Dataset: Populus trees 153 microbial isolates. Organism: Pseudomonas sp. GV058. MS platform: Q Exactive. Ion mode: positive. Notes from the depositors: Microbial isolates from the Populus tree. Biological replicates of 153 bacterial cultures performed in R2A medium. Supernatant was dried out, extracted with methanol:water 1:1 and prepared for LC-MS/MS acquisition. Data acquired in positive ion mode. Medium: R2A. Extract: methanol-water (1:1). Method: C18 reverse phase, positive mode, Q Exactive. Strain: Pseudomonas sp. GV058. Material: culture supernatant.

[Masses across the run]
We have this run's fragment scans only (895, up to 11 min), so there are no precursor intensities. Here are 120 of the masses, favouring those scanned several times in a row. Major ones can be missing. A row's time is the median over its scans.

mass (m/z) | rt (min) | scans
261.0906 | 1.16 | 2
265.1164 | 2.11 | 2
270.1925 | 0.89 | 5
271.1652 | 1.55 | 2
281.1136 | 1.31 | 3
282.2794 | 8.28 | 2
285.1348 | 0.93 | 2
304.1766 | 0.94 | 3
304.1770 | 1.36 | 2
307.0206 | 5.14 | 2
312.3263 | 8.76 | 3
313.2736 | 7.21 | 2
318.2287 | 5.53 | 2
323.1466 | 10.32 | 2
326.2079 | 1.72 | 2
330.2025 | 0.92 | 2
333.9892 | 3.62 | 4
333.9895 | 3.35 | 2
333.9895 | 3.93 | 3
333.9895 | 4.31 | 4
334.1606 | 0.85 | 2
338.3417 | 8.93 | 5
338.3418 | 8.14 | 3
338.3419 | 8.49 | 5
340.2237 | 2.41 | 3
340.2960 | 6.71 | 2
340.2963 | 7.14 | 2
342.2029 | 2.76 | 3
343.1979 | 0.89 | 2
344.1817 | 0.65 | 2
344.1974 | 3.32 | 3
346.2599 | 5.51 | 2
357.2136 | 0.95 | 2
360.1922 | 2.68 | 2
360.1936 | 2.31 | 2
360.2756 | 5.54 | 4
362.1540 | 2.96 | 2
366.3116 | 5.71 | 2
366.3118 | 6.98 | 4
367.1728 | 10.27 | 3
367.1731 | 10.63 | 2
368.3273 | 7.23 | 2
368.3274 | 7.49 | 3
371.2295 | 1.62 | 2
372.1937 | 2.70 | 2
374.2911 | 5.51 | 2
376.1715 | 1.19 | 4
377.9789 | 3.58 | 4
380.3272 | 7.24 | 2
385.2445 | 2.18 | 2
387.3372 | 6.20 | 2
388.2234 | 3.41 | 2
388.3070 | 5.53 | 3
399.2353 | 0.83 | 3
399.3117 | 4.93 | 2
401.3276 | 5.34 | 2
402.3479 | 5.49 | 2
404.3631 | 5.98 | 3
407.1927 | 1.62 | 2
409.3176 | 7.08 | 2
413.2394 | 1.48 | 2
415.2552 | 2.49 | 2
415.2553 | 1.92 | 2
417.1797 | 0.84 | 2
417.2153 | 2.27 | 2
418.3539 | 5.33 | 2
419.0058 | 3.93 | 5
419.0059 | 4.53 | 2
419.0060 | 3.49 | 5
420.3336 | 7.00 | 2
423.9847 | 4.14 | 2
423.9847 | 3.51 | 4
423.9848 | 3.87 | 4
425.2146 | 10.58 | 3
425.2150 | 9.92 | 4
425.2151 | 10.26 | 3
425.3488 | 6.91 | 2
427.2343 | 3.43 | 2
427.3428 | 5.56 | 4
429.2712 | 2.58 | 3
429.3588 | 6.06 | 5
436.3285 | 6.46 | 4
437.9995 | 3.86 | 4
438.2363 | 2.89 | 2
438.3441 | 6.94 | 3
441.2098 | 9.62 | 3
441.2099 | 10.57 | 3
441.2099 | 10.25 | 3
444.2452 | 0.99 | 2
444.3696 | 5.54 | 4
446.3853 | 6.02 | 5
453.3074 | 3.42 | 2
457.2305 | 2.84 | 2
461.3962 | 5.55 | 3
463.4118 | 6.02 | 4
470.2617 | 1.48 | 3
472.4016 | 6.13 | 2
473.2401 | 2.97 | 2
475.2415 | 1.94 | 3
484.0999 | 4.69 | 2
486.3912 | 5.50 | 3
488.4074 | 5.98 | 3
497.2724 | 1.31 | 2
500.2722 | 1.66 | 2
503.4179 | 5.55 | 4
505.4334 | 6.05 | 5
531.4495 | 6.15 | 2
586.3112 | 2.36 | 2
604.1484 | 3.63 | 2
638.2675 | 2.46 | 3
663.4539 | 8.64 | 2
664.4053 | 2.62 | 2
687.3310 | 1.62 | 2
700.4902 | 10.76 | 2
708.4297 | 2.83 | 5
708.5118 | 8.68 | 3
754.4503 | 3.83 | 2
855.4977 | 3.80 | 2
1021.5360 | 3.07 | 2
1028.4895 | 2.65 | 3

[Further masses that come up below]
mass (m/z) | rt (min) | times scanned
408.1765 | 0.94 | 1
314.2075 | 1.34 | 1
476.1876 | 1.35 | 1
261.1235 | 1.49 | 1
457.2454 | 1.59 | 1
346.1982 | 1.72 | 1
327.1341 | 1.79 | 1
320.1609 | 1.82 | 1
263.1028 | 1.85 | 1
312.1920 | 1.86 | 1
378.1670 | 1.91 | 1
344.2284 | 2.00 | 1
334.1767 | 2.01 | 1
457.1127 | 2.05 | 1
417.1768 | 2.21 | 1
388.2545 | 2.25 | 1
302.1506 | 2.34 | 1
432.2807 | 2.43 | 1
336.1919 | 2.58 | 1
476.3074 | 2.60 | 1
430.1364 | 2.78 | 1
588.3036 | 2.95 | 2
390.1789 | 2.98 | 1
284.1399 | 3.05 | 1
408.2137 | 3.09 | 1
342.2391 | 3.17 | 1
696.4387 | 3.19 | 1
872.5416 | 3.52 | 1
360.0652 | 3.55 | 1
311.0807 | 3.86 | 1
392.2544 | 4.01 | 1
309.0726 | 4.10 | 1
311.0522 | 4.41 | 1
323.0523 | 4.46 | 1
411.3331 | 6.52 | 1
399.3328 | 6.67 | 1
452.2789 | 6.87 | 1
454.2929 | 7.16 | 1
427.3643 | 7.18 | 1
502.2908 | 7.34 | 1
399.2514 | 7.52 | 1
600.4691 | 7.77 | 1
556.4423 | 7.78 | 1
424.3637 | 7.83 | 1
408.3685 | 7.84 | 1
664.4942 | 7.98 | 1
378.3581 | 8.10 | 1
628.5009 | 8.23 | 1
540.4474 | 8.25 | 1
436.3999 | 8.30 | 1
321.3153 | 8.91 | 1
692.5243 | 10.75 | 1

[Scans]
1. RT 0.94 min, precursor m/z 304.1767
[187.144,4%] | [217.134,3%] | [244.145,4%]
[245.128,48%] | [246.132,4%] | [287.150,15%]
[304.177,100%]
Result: [M+H]+ of C15H21N5O2; a weak lead is N=C(N)NCCCC1NC(=O)C(Cc2ccccc2)NC1=O or something close to it. (p = 0.66). Class: Carboxylic acids and derivatives.
Annotated peaks:
  304.177 = precursor
  287.150 = C15H19N4O2+
  245.128 = C14H17N2O2+
  244.145 = C14H18N3O+
  217.134 = C13H17N2O+
  187.144 = C9H19N2O2+

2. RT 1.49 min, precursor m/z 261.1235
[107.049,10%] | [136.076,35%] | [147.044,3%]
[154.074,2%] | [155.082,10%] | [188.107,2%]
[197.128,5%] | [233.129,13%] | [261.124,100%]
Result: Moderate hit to cyclo(tyrosyl-prolyl), O=C1C(Cc2ccc(O)cc2)N=C(O)C2CCCN12; C14H16N2O3 as [M+H]+. The formula is firmer than the structure.
Annotated peaks:
  261.124 = precursor
  233.129 = C13H17N2O2+
  188.107 = C12H14NO+
  155.082 = C7H11N2O2+
  147.044 = C9H7O2+
  136.076 = C8H10NO+
  107.049 = C7H7O+

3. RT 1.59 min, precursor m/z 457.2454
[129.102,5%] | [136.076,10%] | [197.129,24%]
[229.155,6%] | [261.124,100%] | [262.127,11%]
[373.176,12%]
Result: [M+H]+ of C24H32N4O5; a weak lead is Mabetailiamide, CC(C)C1NC(=O)C2CCCN2C(=O)C(Cc2ccc(O)cc2)NC(=O)C2CCCN2C1=O or something close to it. (p = 0.57). Class: Carboxylic acids and derivatives.
Annotated peaks:
  373.176 = C20H25N2O5+
  261.124 = C14H17N2O3+
  229.155 = C11H21N2O3+
  197.129 = C10H17N2O2+
  136.076 = C8H10NO+

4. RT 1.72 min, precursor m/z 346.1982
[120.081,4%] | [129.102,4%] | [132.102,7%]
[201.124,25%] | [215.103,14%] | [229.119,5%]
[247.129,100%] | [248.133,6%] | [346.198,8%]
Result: [M+H]+ of C15H27N3O6; a weak lead is Ile-Asp-Val, CCC(C)C(N)C(=O)NC(CC(=O)O)C(=O)NC(C(=O)O)C(C)C or something close to it. (p = 0.51). Class: Polypeptides.
Annotated peaks:
  346.198 = precursor
  247.129 = C10H19N2O5+
  229.119 = C10H17N2O4+
  215.103 = C9H15N2O4+
  201.124 = C9H17N2O3+
  132.102 = C6H14NO2+
  120.081 = C8H10N+

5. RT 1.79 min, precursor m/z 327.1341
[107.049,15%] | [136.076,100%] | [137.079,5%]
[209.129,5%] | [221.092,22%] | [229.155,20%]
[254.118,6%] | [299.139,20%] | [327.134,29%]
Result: Likely O=C1NC(Cc2ccc(O)cc2)C(=O)NC1Cc1ccc(O)cc1 or a close isomer (C18H18N2O4, [M+H]+). (p = 0.77). Class: Carboxylic acids and derivatives.
Annotated peaks:
  327.134 = precursor
  299.139 = C17H19N2O3+
  254.118 = C16H16NO2+
  221.092 = C11H13N2O3+
  136.076 = C8H10NO+
  107.049 = C7H7O+

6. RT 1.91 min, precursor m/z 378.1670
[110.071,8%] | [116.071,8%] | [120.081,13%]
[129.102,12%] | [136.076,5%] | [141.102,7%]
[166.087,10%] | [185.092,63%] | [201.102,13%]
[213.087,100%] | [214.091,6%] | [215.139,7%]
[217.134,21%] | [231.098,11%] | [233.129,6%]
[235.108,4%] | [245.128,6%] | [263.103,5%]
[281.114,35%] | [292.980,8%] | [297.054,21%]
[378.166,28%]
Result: [M+H]+ of C18H23N3O6; a weak lead is Pro-Asp-Phe, O=C(O)CC(NC(=O)C1CCCN1)C(=O)NC(Cc1ccccc1)C(=O)O or something close to it. (p = 0.51).
Possible structures for C18H23N3O6 [M+H]+ (probability):
  Pro-Asp-Phe, O=C(O)CC(NC(=O)C1CCCN1)C(=O)NC(Cc1ccccc1)C(=O)O (33%)
  not listed (67%)
Annotated peaks:
  378.166 = precursor
  281.114 = C13H17N2O5+
  263.103 = C13H15N2O4+
  245.128 = C14H17N2O2+
  235.108 = C12H15N2O3+
  233.129 = C13H17N2O2+
  231.098 = C9H15N2O5+
  217.134 = C13H17N2O+
  215.139 = C10H19N2O3+
  213.087 = C9H13N2O4+
  201.102 = C12H13N2O+
  185.092 = C8H13N2O3+
  166.087 = C9H12NO2+
  141.102 = C7H13N2O+
  136.076 = C8H10NO+
  120.081 = C8H10N+
  116.071 = C5H10NO2+
  110.071 = C5H8N3+

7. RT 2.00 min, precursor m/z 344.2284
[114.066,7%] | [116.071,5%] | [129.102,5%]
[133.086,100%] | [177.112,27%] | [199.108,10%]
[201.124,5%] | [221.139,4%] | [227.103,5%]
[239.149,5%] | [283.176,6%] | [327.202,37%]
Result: [M+NH4]+ of C14H30O8, probably heptaethylene glycol, OCCOCCOCCOCCOCCOCCOCCO. (p = 0.80). Class: Organooxygen compounds.
Possible structures for C14H30O8 [M+NH4]+ (probability):
  heptaethylene glycol, OCCOCCOCCOCCOCCOCCOCCO (80%)
  not listed (20%)
Annotated peaks:
  327.202 = C14H31O8+
  283.176 = C12H27O7+
  239.149 = C10H23O6+
  177.112 = C8H17O4+
  133.086 = C6H13O3+

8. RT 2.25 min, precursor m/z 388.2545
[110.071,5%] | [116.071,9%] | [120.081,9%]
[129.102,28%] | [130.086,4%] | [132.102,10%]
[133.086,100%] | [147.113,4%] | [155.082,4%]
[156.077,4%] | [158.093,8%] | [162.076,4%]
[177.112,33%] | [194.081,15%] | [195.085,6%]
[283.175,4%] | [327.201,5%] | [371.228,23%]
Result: [M+NH4]+ of C16H34O9, probably Octaethylene glycol, OCCOCCOCCOCCOCCOCCOCCOCCO. This scan alone may not settle the call. (p = 0.78).
Possible structures for C16H34O9 [M+NH4]+ (probability):
  Octaethylene glycol, OCCOCCOCCOCCOCCOCCOCCOCCO (78%)
  not listed (22%)
Annotated peaks:
  371.228 = C16H35O9+
  327.201 = C14H31O8+
  283.175 = C12H27O7+
  194.081 = C10H12NO3+
  177.112 = C8H17O4+
  162.076 = C6H12NO4+
  133.086 = C6H13O3+

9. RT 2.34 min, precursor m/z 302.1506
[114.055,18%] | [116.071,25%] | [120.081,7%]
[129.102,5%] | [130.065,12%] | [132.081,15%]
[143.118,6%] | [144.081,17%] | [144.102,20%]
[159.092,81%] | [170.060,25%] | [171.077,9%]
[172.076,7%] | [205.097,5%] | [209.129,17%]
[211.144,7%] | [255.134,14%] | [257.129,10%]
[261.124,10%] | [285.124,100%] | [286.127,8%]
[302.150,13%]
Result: C16H19N3O3, [M+H]+: trp-pro or an isomer (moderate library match). NC(Cc1c[nH]c2ccccc12)C(=O)N1CCCC1C(=O)O.
Annotated peaks:
  302.150 = precursor
  285.124 = C16H17N2O3+
  257.129 = C15H17N2O2+
  170.060 = C11H8NO+
  159.092 = C10H11N2+
  144.081 = C10H10N+
  132.081 = C9H10N+

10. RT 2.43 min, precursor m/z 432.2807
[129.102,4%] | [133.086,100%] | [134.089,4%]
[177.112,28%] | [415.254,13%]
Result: [M+NH4]+ of C18H38O10: Nonaethylene glycol, OCCOCCOCCOCCOCCOCCOCCOCCOCCO. (p = 0.91).
Possible structures for C18H38O10 [M+NH4]+ (probability):
  Nonaethylene glycol, OCCOCCOCCOCCOCCOCCOCCOCCOCCO (91%)
  not listed (9%)
Annotated peaks:
  415.254 = C18H39O10+
  177.112 = C8H17O4+
  133.086 = C6H13O3+

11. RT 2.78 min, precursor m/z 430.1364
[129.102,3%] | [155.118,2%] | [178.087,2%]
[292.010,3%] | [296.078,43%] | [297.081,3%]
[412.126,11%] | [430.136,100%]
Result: Tentatively O=c1[nH]c(=O)c2nc(-c3c[nH]c4ccccc34)c(=O)n(CC(O)C(O)C(O)CO)c2[nH]1 (C19H19N5O7, [M+H]+). (p = 0.60).
Possible structures for C19H19N5O7 [M+H]+ (probability):
  O=c1[nH]c(=O)c2nc(-c3c[nH]c4ccccc34)c(=O)n(CC(O)C(O)C(O)CO)c2[nH]1 (60%)
  not listed (40%)
Annotated peaks:
  430.136 = precursor
  412.126 = C19H18N5O6+
  296.078 = C14H10N5O3+
  178.087 = C10H12NO2+

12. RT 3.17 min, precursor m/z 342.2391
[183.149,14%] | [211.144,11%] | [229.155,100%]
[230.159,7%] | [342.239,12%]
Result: diprotin A, CCC(C)C(N)C(=O)N1CCCC1C(=O)NC(C(=O)O)C(C)CC or a close isomer (C17H31N3O4, [M+H]+). (p = 0.98). Class: Carboxylic acids and derivatives.
Possible structures for C17H31N3O4 [M+H]+ (probability):
  diprotin A, CCC(C)C(N)C(=O)N1CCCC1C(=O)NC(C(=O)O)C(C)CC (20%)
  Leu-Pro-Ile, CCC(C)C(NC(=O)C1CCCN1C(=O)C(N)CC(C)C)C(=O)O (7%)
  Ile-Pro-Leu, CCC(C)C(N)C(=O)N1CCCC1C(=O)NC(CC(C)C)C(=O)O (6%)
  Leu-Pro-Leu, CC(C)CC(N)C(=O)N1CCCC1C(=O)NC(CC(C)C)C(=O)O (5%)
  not listed (62%)
Annotated peaks:
  342.239 = precursor
  229.155 = C11H21N2O3+
  211.144 = C11H19N2O2+
  183.149 = C10H19N2O+

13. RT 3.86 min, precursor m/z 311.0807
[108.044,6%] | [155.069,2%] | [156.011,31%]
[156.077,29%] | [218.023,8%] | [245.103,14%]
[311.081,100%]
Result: [M+H]+, C12H14N4O4S, COc1cc(NS(=O)(=O)c2ccc(N)cc2)nc(OC)n1, Sulfadimethoxine [level 2].
Annotated peaks:
  311.081 = precursor
  245.103 = C12H13N4O2+
  218.023 = C6H8N3O4S+
  156.077 = C6H10N3O2+
  156.011 = C6H6NO2S+
  108.044 = C6H6NO+

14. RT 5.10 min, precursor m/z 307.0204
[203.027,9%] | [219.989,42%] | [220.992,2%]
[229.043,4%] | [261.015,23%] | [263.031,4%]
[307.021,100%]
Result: Tentatively O=C(O)C1CSC(c2csc(-c3ccccc3O)n2)=N1 (C13H10N2O3S2, [M+H]+). (p = 0.54). Class: Carboxylic acids and derivatives.
Possible structures for C13H10N2O3S2 [M+H]+ (probability):
  O=C(O)C1CSC(c2csc(-c3ccccc3O)n2)=N1 (54%)
  C=COc1ccc2nc(C3=NC(C(=O)O)CS3)sc2c1 (6%)
  O=C(O)C1CSC(C=Cc2nc3ccc(O)cc3s2)=N1 (3%)
  not listed (37%)
Annotated peaks:
  307.021 = precursor
  263.031 = C12H11N2OS2+
  261.015 = C12H9N2OS2+
  229.043 = C12H9N2OS+
  219.989 = C10H6NOS2+
  203.027 = C10H7N2OS+

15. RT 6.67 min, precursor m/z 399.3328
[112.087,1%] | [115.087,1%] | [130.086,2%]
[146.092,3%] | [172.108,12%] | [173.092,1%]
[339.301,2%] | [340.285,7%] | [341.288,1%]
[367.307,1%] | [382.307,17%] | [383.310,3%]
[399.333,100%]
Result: [M+H]+ of C21H42N4O3; a weak lead is CCCCCCCCCCCCCC(=O)NC(CCCN=C(N)N)C(=O)OC or something close to it. (p = 0.63). Class: Carboxylic acids and derivatives.
Annotated peaks:
  399.333 = precursor
  382.307 = C21H40N3O3+
  367.307 = C20H39N4O2+
  340.285 = C20H38NO3+
  339.301 = C20H39N2O2+
  173.092 = C7H13N2O3+
  172.108 = C7H14N3O2+
  146.092 = C5H12N3O2+
  130.086 = C6H12NO2+
  115.087 = C5H11N2O+
  112.087 = C5H10N3+

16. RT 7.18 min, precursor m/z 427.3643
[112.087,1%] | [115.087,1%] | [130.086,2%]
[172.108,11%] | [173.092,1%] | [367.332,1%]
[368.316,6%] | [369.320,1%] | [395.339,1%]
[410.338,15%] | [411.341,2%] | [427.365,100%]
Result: Likely CCCCCCCCCCCCCCCC(=O)NC(CCCN=C(N)N)C(=O)OC or a close isomer (C23H46N4O3, [M+H]+). (p = 0.74). Class: Carboxylic acids and derivatives.
Annotated peaks:
  427.365 = precursor
  410.338 = C23H44N3O3+
  395.339 = C22H43N4O2+
  368.316 = C22H42NO3+
  367.332 = C22H43N2O2+
  173.092 = C7H13N2O3+
  172.108 = C7H14N3O2+
  130.086 = C6H12NO2+
  115.087 = C5H11N2O+
  112.087 = C5H10N3+

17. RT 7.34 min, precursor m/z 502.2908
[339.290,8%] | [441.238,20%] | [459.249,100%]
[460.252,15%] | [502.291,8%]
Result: C23H46NO7P, seen as [M+Na]+: LPE 18:1. The chain is known only by its carbons and double bonds.
Annotated peaks:
  502.291 = precursor
  459.249 = C21H41NaO7P+
  441.238 = C21H39NaO6P+
  339.290 = C21H39O3+

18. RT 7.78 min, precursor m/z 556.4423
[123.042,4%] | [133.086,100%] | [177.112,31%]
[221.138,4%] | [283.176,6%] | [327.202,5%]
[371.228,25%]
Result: [M+NH4]+ of C28H58O9; a weak lead is Octaethylene glycol monododecyl ether, CCCCCCCCCCCCOCCOCCOCCOCCOCCOCCOCCOCCO or something close to it. (p = 0.68).
Annotated peaks:
  371.228 = C16H35O9+
  327.202 = C14H31O8+
  283.176 = C12H27O7+
  221.138 = C10H21O5+
  177.112 = C8H17O4+
  133.086 = C6H13O3+

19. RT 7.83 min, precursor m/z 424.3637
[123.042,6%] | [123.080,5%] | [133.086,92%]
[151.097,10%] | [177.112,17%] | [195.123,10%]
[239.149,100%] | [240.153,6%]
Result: Likely Laureth-5, CCCCCCCCCCCCOCCOCCOCCOCCOCCO or a close isomer (C22H46O6, [M+NH4]+). (p = 0.79). Class: Organooxygen compounds.
Possible structures for C22H46O6 [M+NH4]+ (probability):
  Laureth-5, CCCCCCCCCCCCOCCOCCOCCOCCOCCO (44%)
  CCCCCCCCCCC(C)OCCOCCOCCOCCOCCO (17%)
  CCCCCCCCCC(CC)OCCOCCOCCOCCOCCO (4%)
  CCCCCCCC(CCCC)OCCOCCOCCOCCOCCO (3%)
  not listed (32%)
Annotated peaks:
  239.149 = C10H23O6+
  195.123 = C8H19O5+
  151.097 = C6H15O4+
  123.080 = C8H11O+

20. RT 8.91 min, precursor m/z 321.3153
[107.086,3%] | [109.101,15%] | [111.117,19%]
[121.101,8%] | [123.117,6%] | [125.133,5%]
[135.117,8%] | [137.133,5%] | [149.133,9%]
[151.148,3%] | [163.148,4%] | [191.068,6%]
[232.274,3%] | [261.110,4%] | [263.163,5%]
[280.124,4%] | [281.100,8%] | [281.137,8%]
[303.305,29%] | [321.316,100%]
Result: Tentatively the lipid FA 22:1 (C22H42O2, [M+H-H2O]+). (p = 0.57).
Annotated peaks:
  321.316 = precursor
  303.305 = C22H39+
  163.148 = C12H19+
  151.148 = C11H19+
  149.133 = C11H17+
  137.133 = C10H17+
  135.117 = C10H15+
  125.133 = C9H17+
  123.117 = C9H15+
  121.101 = C9H13+
  111.117 = C8H15+
  109.101 = C8H13+
  107.086 = C8H11+

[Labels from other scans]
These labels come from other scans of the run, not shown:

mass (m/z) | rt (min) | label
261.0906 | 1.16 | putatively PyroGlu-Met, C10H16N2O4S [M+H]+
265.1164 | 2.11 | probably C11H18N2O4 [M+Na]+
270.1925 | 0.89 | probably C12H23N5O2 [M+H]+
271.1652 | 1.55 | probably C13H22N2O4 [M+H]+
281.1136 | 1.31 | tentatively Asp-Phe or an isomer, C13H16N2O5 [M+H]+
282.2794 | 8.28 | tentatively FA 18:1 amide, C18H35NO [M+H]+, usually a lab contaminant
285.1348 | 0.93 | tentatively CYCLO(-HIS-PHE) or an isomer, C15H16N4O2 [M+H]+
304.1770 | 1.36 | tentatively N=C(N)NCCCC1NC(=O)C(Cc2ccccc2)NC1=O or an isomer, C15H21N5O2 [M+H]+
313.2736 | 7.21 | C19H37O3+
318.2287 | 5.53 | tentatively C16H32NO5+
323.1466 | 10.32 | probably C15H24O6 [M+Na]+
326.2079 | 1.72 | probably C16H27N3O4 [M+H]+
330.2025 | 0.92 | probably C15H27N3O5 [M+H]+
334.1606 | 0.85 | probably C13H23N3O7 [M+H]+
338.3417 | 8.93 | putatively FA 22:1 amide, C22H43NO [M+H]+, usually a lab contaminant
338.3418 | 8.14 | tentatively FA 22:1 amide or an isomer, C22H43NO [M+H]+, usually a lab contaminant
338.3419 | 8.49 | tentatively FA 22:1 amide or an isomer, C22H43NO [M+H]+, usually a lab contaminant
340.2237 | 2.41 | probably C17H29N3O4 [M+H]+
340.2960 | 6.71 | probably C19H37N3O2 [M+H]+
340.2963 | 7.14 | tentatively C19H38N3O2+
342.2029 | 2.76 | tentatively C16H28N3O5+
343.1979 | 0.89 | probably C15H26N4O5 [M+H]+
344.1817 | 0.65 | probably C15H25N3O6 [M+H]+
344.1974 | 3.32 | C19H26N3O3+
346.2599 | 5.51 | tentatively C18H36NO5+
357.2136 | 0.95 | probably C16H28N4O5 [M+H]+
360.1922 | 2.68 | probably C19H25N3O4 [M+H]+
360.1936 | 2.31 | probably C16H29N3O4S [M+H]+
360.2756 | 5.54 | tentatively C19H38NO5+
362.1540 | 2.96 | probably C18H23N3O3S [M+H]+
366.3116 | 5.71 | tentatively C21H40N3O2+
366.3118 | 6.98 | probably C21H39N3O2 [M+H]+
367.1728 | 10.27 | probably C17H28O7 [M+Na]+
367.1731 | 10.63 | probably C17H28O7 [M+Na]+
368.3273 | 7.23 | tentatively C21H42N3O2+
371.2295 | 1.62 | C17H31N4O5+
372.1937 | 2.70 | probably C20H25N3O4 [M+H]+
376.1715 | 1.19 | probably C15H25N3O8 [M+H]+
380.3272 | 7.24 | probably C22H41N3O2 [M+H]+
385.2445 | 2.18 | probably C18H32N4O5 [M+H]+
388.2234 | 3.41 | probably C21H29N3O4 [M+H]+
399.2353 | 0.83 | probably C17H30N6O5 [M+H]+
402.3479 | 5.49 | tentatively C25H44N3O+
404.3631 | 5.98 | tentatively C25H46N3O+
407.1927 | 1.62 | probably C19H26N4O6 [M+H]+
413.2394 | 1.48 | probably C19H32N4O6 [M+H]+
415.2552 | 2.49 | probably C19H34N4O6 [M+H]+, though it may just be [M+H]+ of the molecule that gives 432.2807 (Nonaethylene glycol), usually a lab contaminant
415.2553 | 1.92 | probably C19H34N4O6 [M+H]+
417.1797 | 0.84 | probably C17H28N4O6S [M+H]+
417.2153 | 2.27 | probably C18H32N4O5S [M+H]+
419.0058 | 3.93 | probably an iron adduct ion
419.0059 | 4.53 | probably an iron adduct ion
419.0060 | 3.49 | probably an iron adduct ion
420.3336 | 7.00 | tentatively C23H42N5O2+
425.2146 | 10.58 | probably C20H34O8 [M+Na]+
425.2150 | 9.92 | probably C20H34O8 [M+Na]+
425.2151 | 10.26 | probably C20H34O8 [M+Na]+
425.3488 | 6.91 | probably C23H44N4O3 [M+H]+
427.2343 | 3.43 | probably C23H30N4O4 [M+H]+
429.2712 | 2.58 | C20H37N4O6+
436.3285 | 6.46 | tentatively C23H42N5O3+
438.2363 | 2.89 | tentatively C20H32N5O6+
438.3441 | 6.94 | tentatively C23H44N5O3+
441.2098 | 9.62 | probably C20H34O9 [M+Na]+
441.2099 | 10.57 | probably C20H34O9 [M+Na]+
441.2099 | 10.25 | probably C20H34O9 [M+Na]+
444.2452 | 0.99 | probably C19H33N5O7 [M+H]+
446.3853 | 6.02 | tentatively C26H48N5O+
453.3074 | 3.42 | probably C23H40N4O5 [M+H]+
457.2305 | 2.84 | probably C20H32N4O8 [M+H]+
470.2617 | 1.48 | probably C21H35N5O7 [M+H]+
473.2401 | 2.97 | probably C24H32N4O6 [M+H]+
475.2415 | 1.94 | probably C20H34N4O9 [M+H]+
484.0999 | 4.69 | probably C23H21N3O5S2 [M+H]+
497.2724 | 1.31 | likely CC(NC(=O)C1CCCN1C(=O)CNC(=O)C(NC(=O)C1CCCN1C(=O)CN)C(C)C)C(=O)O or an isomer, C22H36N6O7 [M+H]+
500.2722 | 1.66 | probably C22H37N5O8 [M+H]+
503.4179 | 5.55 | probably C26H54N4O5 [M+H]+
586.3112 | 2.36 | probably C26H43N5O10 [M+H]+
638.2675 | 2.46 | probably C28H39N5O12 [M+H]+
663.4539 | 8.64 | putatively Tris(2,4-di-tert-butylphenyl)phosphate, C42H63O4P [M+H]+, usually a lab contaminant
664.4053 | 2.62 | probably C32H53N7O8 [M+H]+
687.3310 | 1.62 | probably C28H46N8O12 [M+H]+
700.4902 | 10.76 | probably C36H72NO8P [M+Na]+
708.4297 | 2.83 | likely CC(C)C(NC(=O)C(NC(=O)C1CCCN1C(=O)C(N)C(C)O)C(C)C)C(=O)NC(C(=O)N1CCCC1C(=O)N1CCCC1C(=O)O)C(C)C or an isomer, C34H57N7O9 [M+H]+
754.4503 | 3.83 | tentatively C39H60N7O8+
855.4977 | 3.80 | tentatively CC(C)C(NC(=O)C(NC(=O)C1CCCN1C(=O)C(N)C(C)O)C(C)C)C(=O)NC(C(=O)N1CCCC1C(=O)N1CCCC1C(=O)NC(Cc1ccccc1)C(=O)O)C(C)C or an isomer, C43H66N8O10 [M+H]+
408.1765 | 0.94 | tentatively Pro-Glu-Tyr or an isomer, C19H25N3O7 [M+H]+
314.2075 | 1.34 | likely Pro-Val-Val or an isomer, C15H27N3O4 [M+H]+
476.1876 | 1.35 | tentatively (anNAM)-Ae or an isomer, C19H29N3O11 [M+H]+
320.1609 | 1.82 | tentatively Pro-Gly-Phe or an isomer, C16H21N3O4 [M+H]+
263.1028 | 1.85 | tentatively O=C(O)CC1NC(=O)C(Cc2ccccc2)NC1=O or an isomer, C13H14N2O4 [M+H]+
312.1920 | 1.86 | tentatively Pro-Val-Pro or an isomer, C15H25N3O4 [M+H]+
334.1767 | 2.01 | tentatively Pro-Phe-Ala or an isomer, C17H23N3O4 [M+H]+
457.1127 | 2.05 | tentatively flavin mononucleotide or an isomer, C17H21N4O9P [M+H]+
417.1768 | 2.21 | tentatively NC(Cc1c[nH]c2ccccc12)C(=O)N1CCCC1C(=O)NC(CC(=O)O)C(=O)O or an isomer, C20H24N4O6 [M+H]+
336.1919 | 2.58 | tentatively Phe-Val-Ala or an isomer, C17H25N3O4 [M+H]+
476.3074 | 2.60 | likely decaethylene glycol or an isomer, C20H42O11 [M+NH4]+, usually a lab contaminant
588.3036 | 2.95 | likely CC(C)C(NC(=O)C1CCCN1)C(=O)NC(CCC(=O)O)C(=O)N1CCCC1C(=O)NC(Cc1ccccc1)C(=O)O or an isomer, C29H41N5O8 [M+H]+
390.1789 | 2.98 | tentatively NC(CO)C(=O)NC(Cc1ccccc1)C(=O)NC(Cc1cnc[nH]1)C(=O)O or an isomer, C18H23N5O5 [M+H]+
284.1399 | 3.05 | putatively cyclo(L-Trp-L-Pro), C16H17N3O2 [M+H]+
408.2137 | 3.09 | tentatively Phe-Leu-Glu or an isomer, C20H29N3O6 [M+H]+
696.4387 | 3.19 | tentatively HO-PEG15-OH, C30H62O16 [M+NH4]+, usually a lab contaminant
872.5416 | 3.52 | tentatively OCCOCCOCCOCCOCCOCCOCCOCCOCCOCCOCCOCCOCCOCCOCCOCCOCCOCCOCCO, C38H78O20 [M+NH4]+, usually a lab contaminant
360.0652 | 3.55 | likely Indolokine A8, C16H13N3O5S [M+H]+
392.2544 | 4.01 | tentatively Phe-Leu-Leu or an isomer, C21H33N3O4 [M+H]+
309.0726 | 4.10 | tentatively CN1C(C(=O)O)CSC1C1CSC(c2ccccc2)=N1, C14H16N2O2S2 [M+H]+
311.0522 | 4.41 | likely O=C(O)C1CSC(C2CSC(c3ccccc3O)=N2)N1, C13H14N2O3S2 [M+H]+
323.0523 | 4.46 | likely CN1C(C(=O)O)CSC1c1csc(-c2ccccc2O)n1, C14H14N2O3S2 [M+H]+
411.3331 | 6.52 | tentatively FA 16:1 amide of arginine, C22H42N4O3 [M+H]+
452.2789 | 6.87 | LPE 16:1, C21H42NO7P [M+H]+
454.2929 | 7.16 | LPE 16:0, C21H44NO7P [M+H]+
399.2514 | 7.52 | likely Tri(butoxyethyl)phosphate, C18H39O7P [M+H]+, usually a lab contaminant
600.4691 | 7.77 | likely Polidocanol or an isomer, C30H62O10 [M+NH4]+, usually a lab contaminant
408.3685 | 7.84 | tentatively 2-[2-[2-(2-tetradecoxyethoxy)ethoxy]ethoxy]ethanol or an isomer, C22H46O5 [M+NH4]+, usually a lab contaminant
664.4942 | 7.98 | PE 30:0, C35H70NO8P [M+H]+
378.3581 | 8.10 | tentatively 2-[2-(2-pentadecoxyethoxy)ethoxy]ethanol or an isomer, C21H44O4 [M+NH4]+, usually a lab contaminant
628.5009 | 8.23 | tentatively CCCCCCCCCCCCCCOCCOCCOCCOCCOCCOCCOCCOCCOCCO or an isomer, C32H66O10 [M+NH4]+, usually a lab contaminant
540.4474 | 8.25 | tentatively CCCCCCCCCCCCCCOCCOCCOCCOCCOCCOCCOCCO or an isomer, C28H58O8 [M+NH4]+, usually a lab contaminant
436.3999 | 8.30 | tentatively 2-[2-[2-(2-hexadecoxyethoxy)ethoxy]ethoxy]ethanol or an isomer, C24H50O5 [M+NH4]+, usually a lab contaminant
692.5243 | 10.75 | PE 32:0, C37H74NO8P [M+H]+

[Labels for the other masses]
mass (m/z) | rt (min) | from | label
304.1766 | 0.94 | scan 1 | tentatively N=C(N)NCCCC1NC(=O)C(Cc2ccccc2)NC1=O or an isomer, C15H21N5O2 [M+H]+
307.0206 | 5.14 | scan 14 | tentatively O=C(O)C1CSC(c2csc(-c3ccccc3O)n2)=N1, C13H10N2O3S2 [M+H]+
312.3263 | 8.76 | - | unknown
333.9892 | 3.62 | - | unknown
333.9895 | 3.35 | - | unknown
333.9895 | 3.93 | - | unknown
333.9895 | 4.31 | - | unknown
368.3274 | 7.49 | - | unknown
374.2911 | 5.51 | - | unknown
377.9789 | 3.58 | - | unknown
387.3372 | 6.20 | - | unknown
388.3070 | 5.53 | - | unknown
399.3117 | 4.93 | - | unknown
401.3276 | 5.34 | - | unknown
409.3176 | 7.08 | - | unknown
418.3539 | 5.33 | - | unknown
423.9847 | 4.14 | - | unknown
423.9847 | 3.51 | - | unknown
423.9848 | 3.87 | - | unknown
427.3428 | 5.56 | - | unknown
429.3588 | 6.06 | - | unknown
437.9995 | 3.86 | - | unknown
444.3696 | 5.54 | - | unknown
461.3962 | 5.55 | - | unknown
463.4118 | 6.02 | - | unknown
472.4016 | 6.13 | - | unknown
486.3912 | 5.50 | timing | probably [M+H-NH3]+ of the molecule that gives 503.4179 (C26H54N4O5)
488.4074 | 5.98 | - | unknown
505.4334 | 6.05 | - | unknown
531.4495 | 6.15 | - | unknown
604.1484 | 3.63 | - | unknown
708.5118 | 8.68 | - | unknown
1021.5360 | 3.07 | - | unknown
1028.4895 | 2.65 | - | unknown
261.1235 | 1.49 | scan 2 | tentatively cyclo(tyrosyl-prolyl) or an isomer, C14H16N2O3 [M+H]+
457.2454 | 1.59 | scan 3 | tentatively Mabetailiamide or an isomer, C24H32N4O5 [M+H]+
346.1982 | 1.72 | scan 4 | tentatively Ile-Asp-Val or an isomer, C15H27N3O6 [M+H]+
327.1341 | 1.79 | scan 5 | likely O=C1NC(Cc2ccc(O)cc2)C(=O)NC1Cc1ccc(O)cc1 or an isomer, C18H18N2O4 [M+H]+
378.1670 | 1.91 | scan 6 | tentatively Pro-Asp-Phe or an isomer, C18H23N3O6 [M+H]+
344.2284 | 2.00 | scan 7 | likely heptaethylene glycol, C14H30O8 [M+NH4]+, usually a lab contaminant
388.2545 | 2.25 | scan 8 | likely Octaethylene glycol, C16H34O9 [M+NH4]+, usually a lab contaminant
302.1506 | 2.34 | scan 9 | tentatively trp-pro or an isomer, C16H19N3O3 [M+H]+
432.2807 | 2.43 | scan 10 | Nonaethylene glycol, C18H38O10 [M+NH4]+, usually a lab contaminant
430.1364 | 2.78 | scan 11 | tentatively O=c1[nH]c(=O)c2nc(-c3c[nH]c4ccccc34)c(=O)n(CC(O)C(O)C(O)CO)c2[nH]1, C19H19N5O7 [M+H]+
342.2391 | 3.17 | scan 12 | diprotin A or an isomer, C17H31N3O4 [M+H]+
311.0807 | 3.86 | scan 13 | putatively Sulfadimethoxine, C12H14N4O4S [M+H]+, often an added standard
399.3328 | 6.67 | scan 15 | tentatively CCCCCCCCCCCCCC(=O)NC(CCCN=C(N)N)C(=O)OC or an isomer, C21H42N4O3 [M+H]+
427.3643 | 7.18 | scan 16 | likely CCCCCCCCCCCCCCCC(=O)NC(CCCN=C(N)N)C(=O)OC or an isomer, C23H46N4O3 [M+H]+
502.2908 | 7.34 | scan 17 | putatively LPE 18:1, C23H46NO7P [M+Na]+
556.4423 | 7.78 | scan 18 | tentatively Octaethylene glycol monododecyl ether or an isomer, C28H58O9 [M+NH4]+, usually a lab contaminant
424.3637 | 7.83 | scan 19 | likely Laureth-5 or an isomer, C22H46O6 [M+NH4]+, usually a lab contaminant
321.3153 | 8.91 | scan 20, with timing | tentatively FA 22:1, C22H42O2 [M+H-H2O]+, though it may just be [M+H-NH3]+ of the molecule that gives 338.3417 (putatively FA 22:1 amide), usually a lab contaminant

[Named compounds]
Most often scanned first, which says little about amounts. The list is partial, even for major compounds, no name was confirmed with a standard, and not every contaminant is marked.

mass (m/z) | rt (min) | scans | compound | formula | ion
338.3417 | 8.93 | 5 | putatively FA 22:1 amide, usually a lab contaminant | C22H43NO | [M+H]+
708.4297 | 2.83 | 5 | likely CC(C)C(NC(=O)C(NC(=O)C1CCCN1C(=O)C(N)C(C)O)C(C)C)C(=O)NC(C(=O)N1CCCC1C(=O)N1CCCC1C(=O)O)C(C)C or an isomer | C34H57N7O9 | [M+H]+
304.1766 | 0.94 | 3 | tentatively N=C(N)NCCCC1NC(=O)C(Cc2ccccc2)NC1=O or an isomer | C15H21N5O2 | [M+H]+
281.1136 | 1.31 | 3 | tentatively Asp-Phe or an isomer | C13H16N2O5 | [M+H]+
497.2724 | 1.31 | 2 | likely CC(NC(=O)C1CCCN1C(=O)CNC(=O)C(NC(=O)C1CCCN1C(=O)CN)C(C)C)C(=O)O or an isomer | C22H36N6O7 | [M+H]+
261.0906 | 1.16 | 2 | putatively PyroGlu-Met | C10H16N2O4S | [M+H]+
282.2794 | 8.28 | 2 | tentatively FA 18:1 amide, usually a lab contaminant | C18H35NO | [M+H]+
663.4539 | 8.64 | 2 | putatively Tris(2,4-di-tert-butylphenyl)phosphate, usually a lab contaminant | C42H63O4P | [M+H]+
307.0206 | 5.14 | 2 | tentatively O=C(O)C1CSC(c2csc(-c3ccccc3O)n2)=N1 | C13H10N2O3S2 | [M+H]+
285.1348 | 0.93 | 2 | tentatively CYCLO(-HIS-PHE) or an isomer | C15H16N4O2 | [M+H]+
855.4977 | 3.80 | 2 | tentatively CC(C)C(NC(=O)C(NC(=O)C1CCCN1C(=O)C(N)C(C)O)C(C)C)C(=O)NC(C(=O)N1CCCC1C(=O)N1CCCC1C(=O)NC(Cc1ccccc1)C(=O)O)C(C)C or an isomer | C43H66N8O10 | [M+H]+
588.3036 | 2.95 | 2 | likely CC(C)C(NC(=O)C1CCCN1)C(=O)NC(CCC(=O)O)C(=O)N1CCCC1C(=O)NC(Cc1ccccc1)C(=O)O or an isomer | C29H41N5O8 | [M+H]+
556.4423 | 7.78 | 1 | tentatively Octaethylene glycol monododecyl ether or an isomer, usually a lab contaminant | C28H58O9 | [M+NH4]+
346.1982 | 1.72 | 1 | tentatively Ile-Asp-Val or an isomer | C15H27N3O6 | [M+H]+
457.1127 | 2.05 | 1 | tentatively flavin mononucleotide or an isomer | C17H21N4O9P | [M+H]+
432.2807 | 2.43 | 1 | Nonaethylene glycol, usually a lab contaminant | C18H38O10 | [M+NH4]+
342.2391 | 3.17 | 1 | diprotin A or an isomer | C17H31N3O4 | [M+H]+
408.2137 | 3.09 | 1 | tentatively Phe-Leu-Glu or an isomer | C20H29N3O6 | [M+H]+
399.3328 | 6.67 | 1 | tentatively CCCCCCCCCCCCCC(=O)NC(CCCN=C(N)N)C(=O)OC or an isomer | C21H42N4O3 | [M+H]+
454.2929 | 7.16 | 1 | LPE 16:0 | C21H44NO7P | [M+H]+
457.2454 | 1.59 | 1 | tentatively Mabetailiamide or an isomer | C24H32N4O5 | [M+H]+
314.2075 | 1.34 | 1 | likely Pro-Val-Val or an isomer | C15H27N3O4 | [M+H]+
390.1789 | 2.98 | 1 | tentatively NC(CO)C(=O)NC(Cc1ccccc1)C(=O)NC(Cc1cnc[nH]1)C(=O)O or an isomer | C18H23N5O5 | [M+H]+
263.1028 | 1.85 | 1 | tentatively O=C(O)CC1NC(=O)C(Cc2ccccc2)NC1=O or an isomer | C13H14N2O4 | [M+H]+
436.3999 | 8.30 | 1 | tentatively 2-[2-[2-(2-hexadecoxyethoxy)ethoxy]ethoxy]ethanol or an isomer, usually a lab contaminant | C24H50O5 | [M+NH4]+
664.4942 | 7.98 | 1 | PE 30:0 | C35H70NO8P | [M+H]+
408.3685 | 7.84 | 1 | tentatively 2-[2-[2-(2-tetradecoxyethoxy)ethoxy]ethoxy]ethanol or an isomer, usually a lab contaminant | C22H46O5 | [M+NH4]+
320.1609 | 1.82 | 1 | tentatively Pro-Gly-Phe or an isomer | C16H21N3O4 | [M+H]+
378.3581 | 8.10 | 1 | tentatively 2-[2-(2-pentadecoxyethoxy)ethoxy]ethanol or an isomer, usually a lab contaminant | C21H44O4 | [M+NH4]+
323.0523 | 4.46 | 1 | likely CN1C(C(=O)O)CSC1c1csc(-c2ccccc2O)n1 | C14H14N2O3S2 | [M+H]+
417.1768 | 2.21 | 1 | tentatively NC(Cc1c[nH]c2ccccc12)C(=O)N1CCCC1C(=O)NC(CC(=O)O)C(=O)O or an isomer | C20H24N4O6 | [M+H]+
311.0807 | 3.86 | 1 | putatively Sulfadimethoxine, often an added standard | C12H14N4O4S | [M+H]+
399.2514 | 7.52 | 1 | likely Tri(butoxyethyl)phosphate, usually a lab contaminant | C18H39O7P | [M+H]+
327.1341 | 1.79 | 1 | likely O=C1NC(Cc2ccc(O)cc2)C(=O)NC1Cc1ccc(O)cc1 or an isomer | C18H18N2O4 | [M+H]+
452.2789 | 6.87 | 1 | LPE 16:1 | C21H42NO7P | [M+H]+
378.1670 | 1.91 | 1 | tentatively Pro-Asp-Phe or an isomer | C18H23N3O6 | [M+H]+
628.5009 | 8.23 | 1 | tentatively CCCCCCCCCCCCCCOCCOCCOCCOCCOCCOCCOCCOCCOCCO or an isomer, usually a lab contaminant | C32H66O10 | [M+NH4]+
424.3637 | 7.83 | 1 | likely Laureth-5 or an isomer, usually a lab contaminant | C22H46O6 | [M+NH4]+
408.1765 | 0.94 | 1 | tentatively Pro-Glu-Tyr or an isomer | C19H25N3O7 | [M+H]+
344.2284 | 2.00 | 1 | likely heptaethylene glycol, usually a lab contaminant | C14H30O8 | [M+NH4]+
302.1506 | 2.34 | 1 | tentatively trp-pro or an isomer | C16H19N3O3 | [M+H]+
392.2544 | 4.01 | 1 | tentatively Phe-Leu-Leu or an isomer | C21H33N3O4 | [M+H]+
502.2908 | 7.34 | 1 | putatively LPE 18:1 | C23H46NO7P | [M+Na]+
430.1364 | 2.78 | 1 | tentatively O=c1[nH]c(=O)c2nc(-c3c[nH]c4ccccc34)c(=O)n(CC(O)C(O)C(O)CO)c2[nH]1 | C19H19N5O7 | [M+H]+
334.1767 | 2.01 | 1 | tentatively Pro-Phe-Ala or an isomer | C17H23N3O4 | [M+H]+
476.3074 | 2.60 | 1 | likely decaethylene glycol or an isomer, usually a lab contaminant | C20H42O11 | [M+NH4]+
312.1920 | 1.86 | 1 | tentatively Pro-Val-Pro or an isomer | C15H25N3O4 | [M+H]+
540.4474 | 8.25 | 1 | tentatively CCCCCCCCCCCCCCOCCOCCOCCOCCOCCOCCOCCO or an isomer, usually a lab contaminant | C28H58O8 | [M+NH4]+
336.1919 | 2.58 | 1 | tentatively Phe-Val-Ala or an isomer | C17H25N3O4 | [M+H]+
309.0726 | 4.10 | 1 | tentatively CN1C(C(=O)O)CSC1C1CSC(c2ccccc2)=N1 | C14H16N2O2S2 | [M+H]+
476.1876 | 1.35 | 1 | tentatively (anNAM)-Ae or an isomer | C19H29N3O11 | [M+H]+
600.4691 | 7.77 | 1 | likely Polidocanol or an isomer, usually a lab contaminant | C30H62O10 | [M+NH4]+
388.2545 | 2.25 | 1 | likely Octaethylene glycol, usually a lab contaminant | C16H34O9 | [M+NH4]+
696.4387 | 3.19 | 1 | tentatively HO-PEG15-OH, usually a lab contaminant | C30H62O16 | [M+NH4]+
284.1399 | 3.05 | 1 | putatively cyclo(L-Trp-L-Pro) | C16H17N3O2 | [M+H]+
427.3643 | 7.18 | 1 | likely CCCCCCCCCCCCCCCC(=O)NC(CCCN=C(N)N)C(=O)OC or an isomer | C23H46N4O3 | [M+H]+
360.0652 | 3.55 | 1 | likely Indolokine A8 | C16H13N3O5S | [M+H]+
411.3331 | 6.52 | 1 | tentatively FA 16:1 amide of arginine | C22H42N4O3 | [M+H]+
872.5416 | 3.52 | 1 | tentatively OCCOCCOCCOCCOCCOCCOCCOCCOCCOCCOCCOCCOCCOCCOCCOCCOCCOCCOCCO, usually a lab contaminant | C38H78O20 | [M+NH4]+
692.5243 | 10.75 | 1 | PE 32:0 | C37H74NO8P | [M+H]+
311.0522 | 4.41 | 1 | likely O=C(O)C1CSC(C2CSC(c3ccccc3O)=N2)N1 | C13H14N2O3S2 | [M+H]+
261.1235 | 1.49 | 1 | tentatively cyclo(tyrosyl-prolyl) or an isomer | C14H16N2O3 | [M+H]+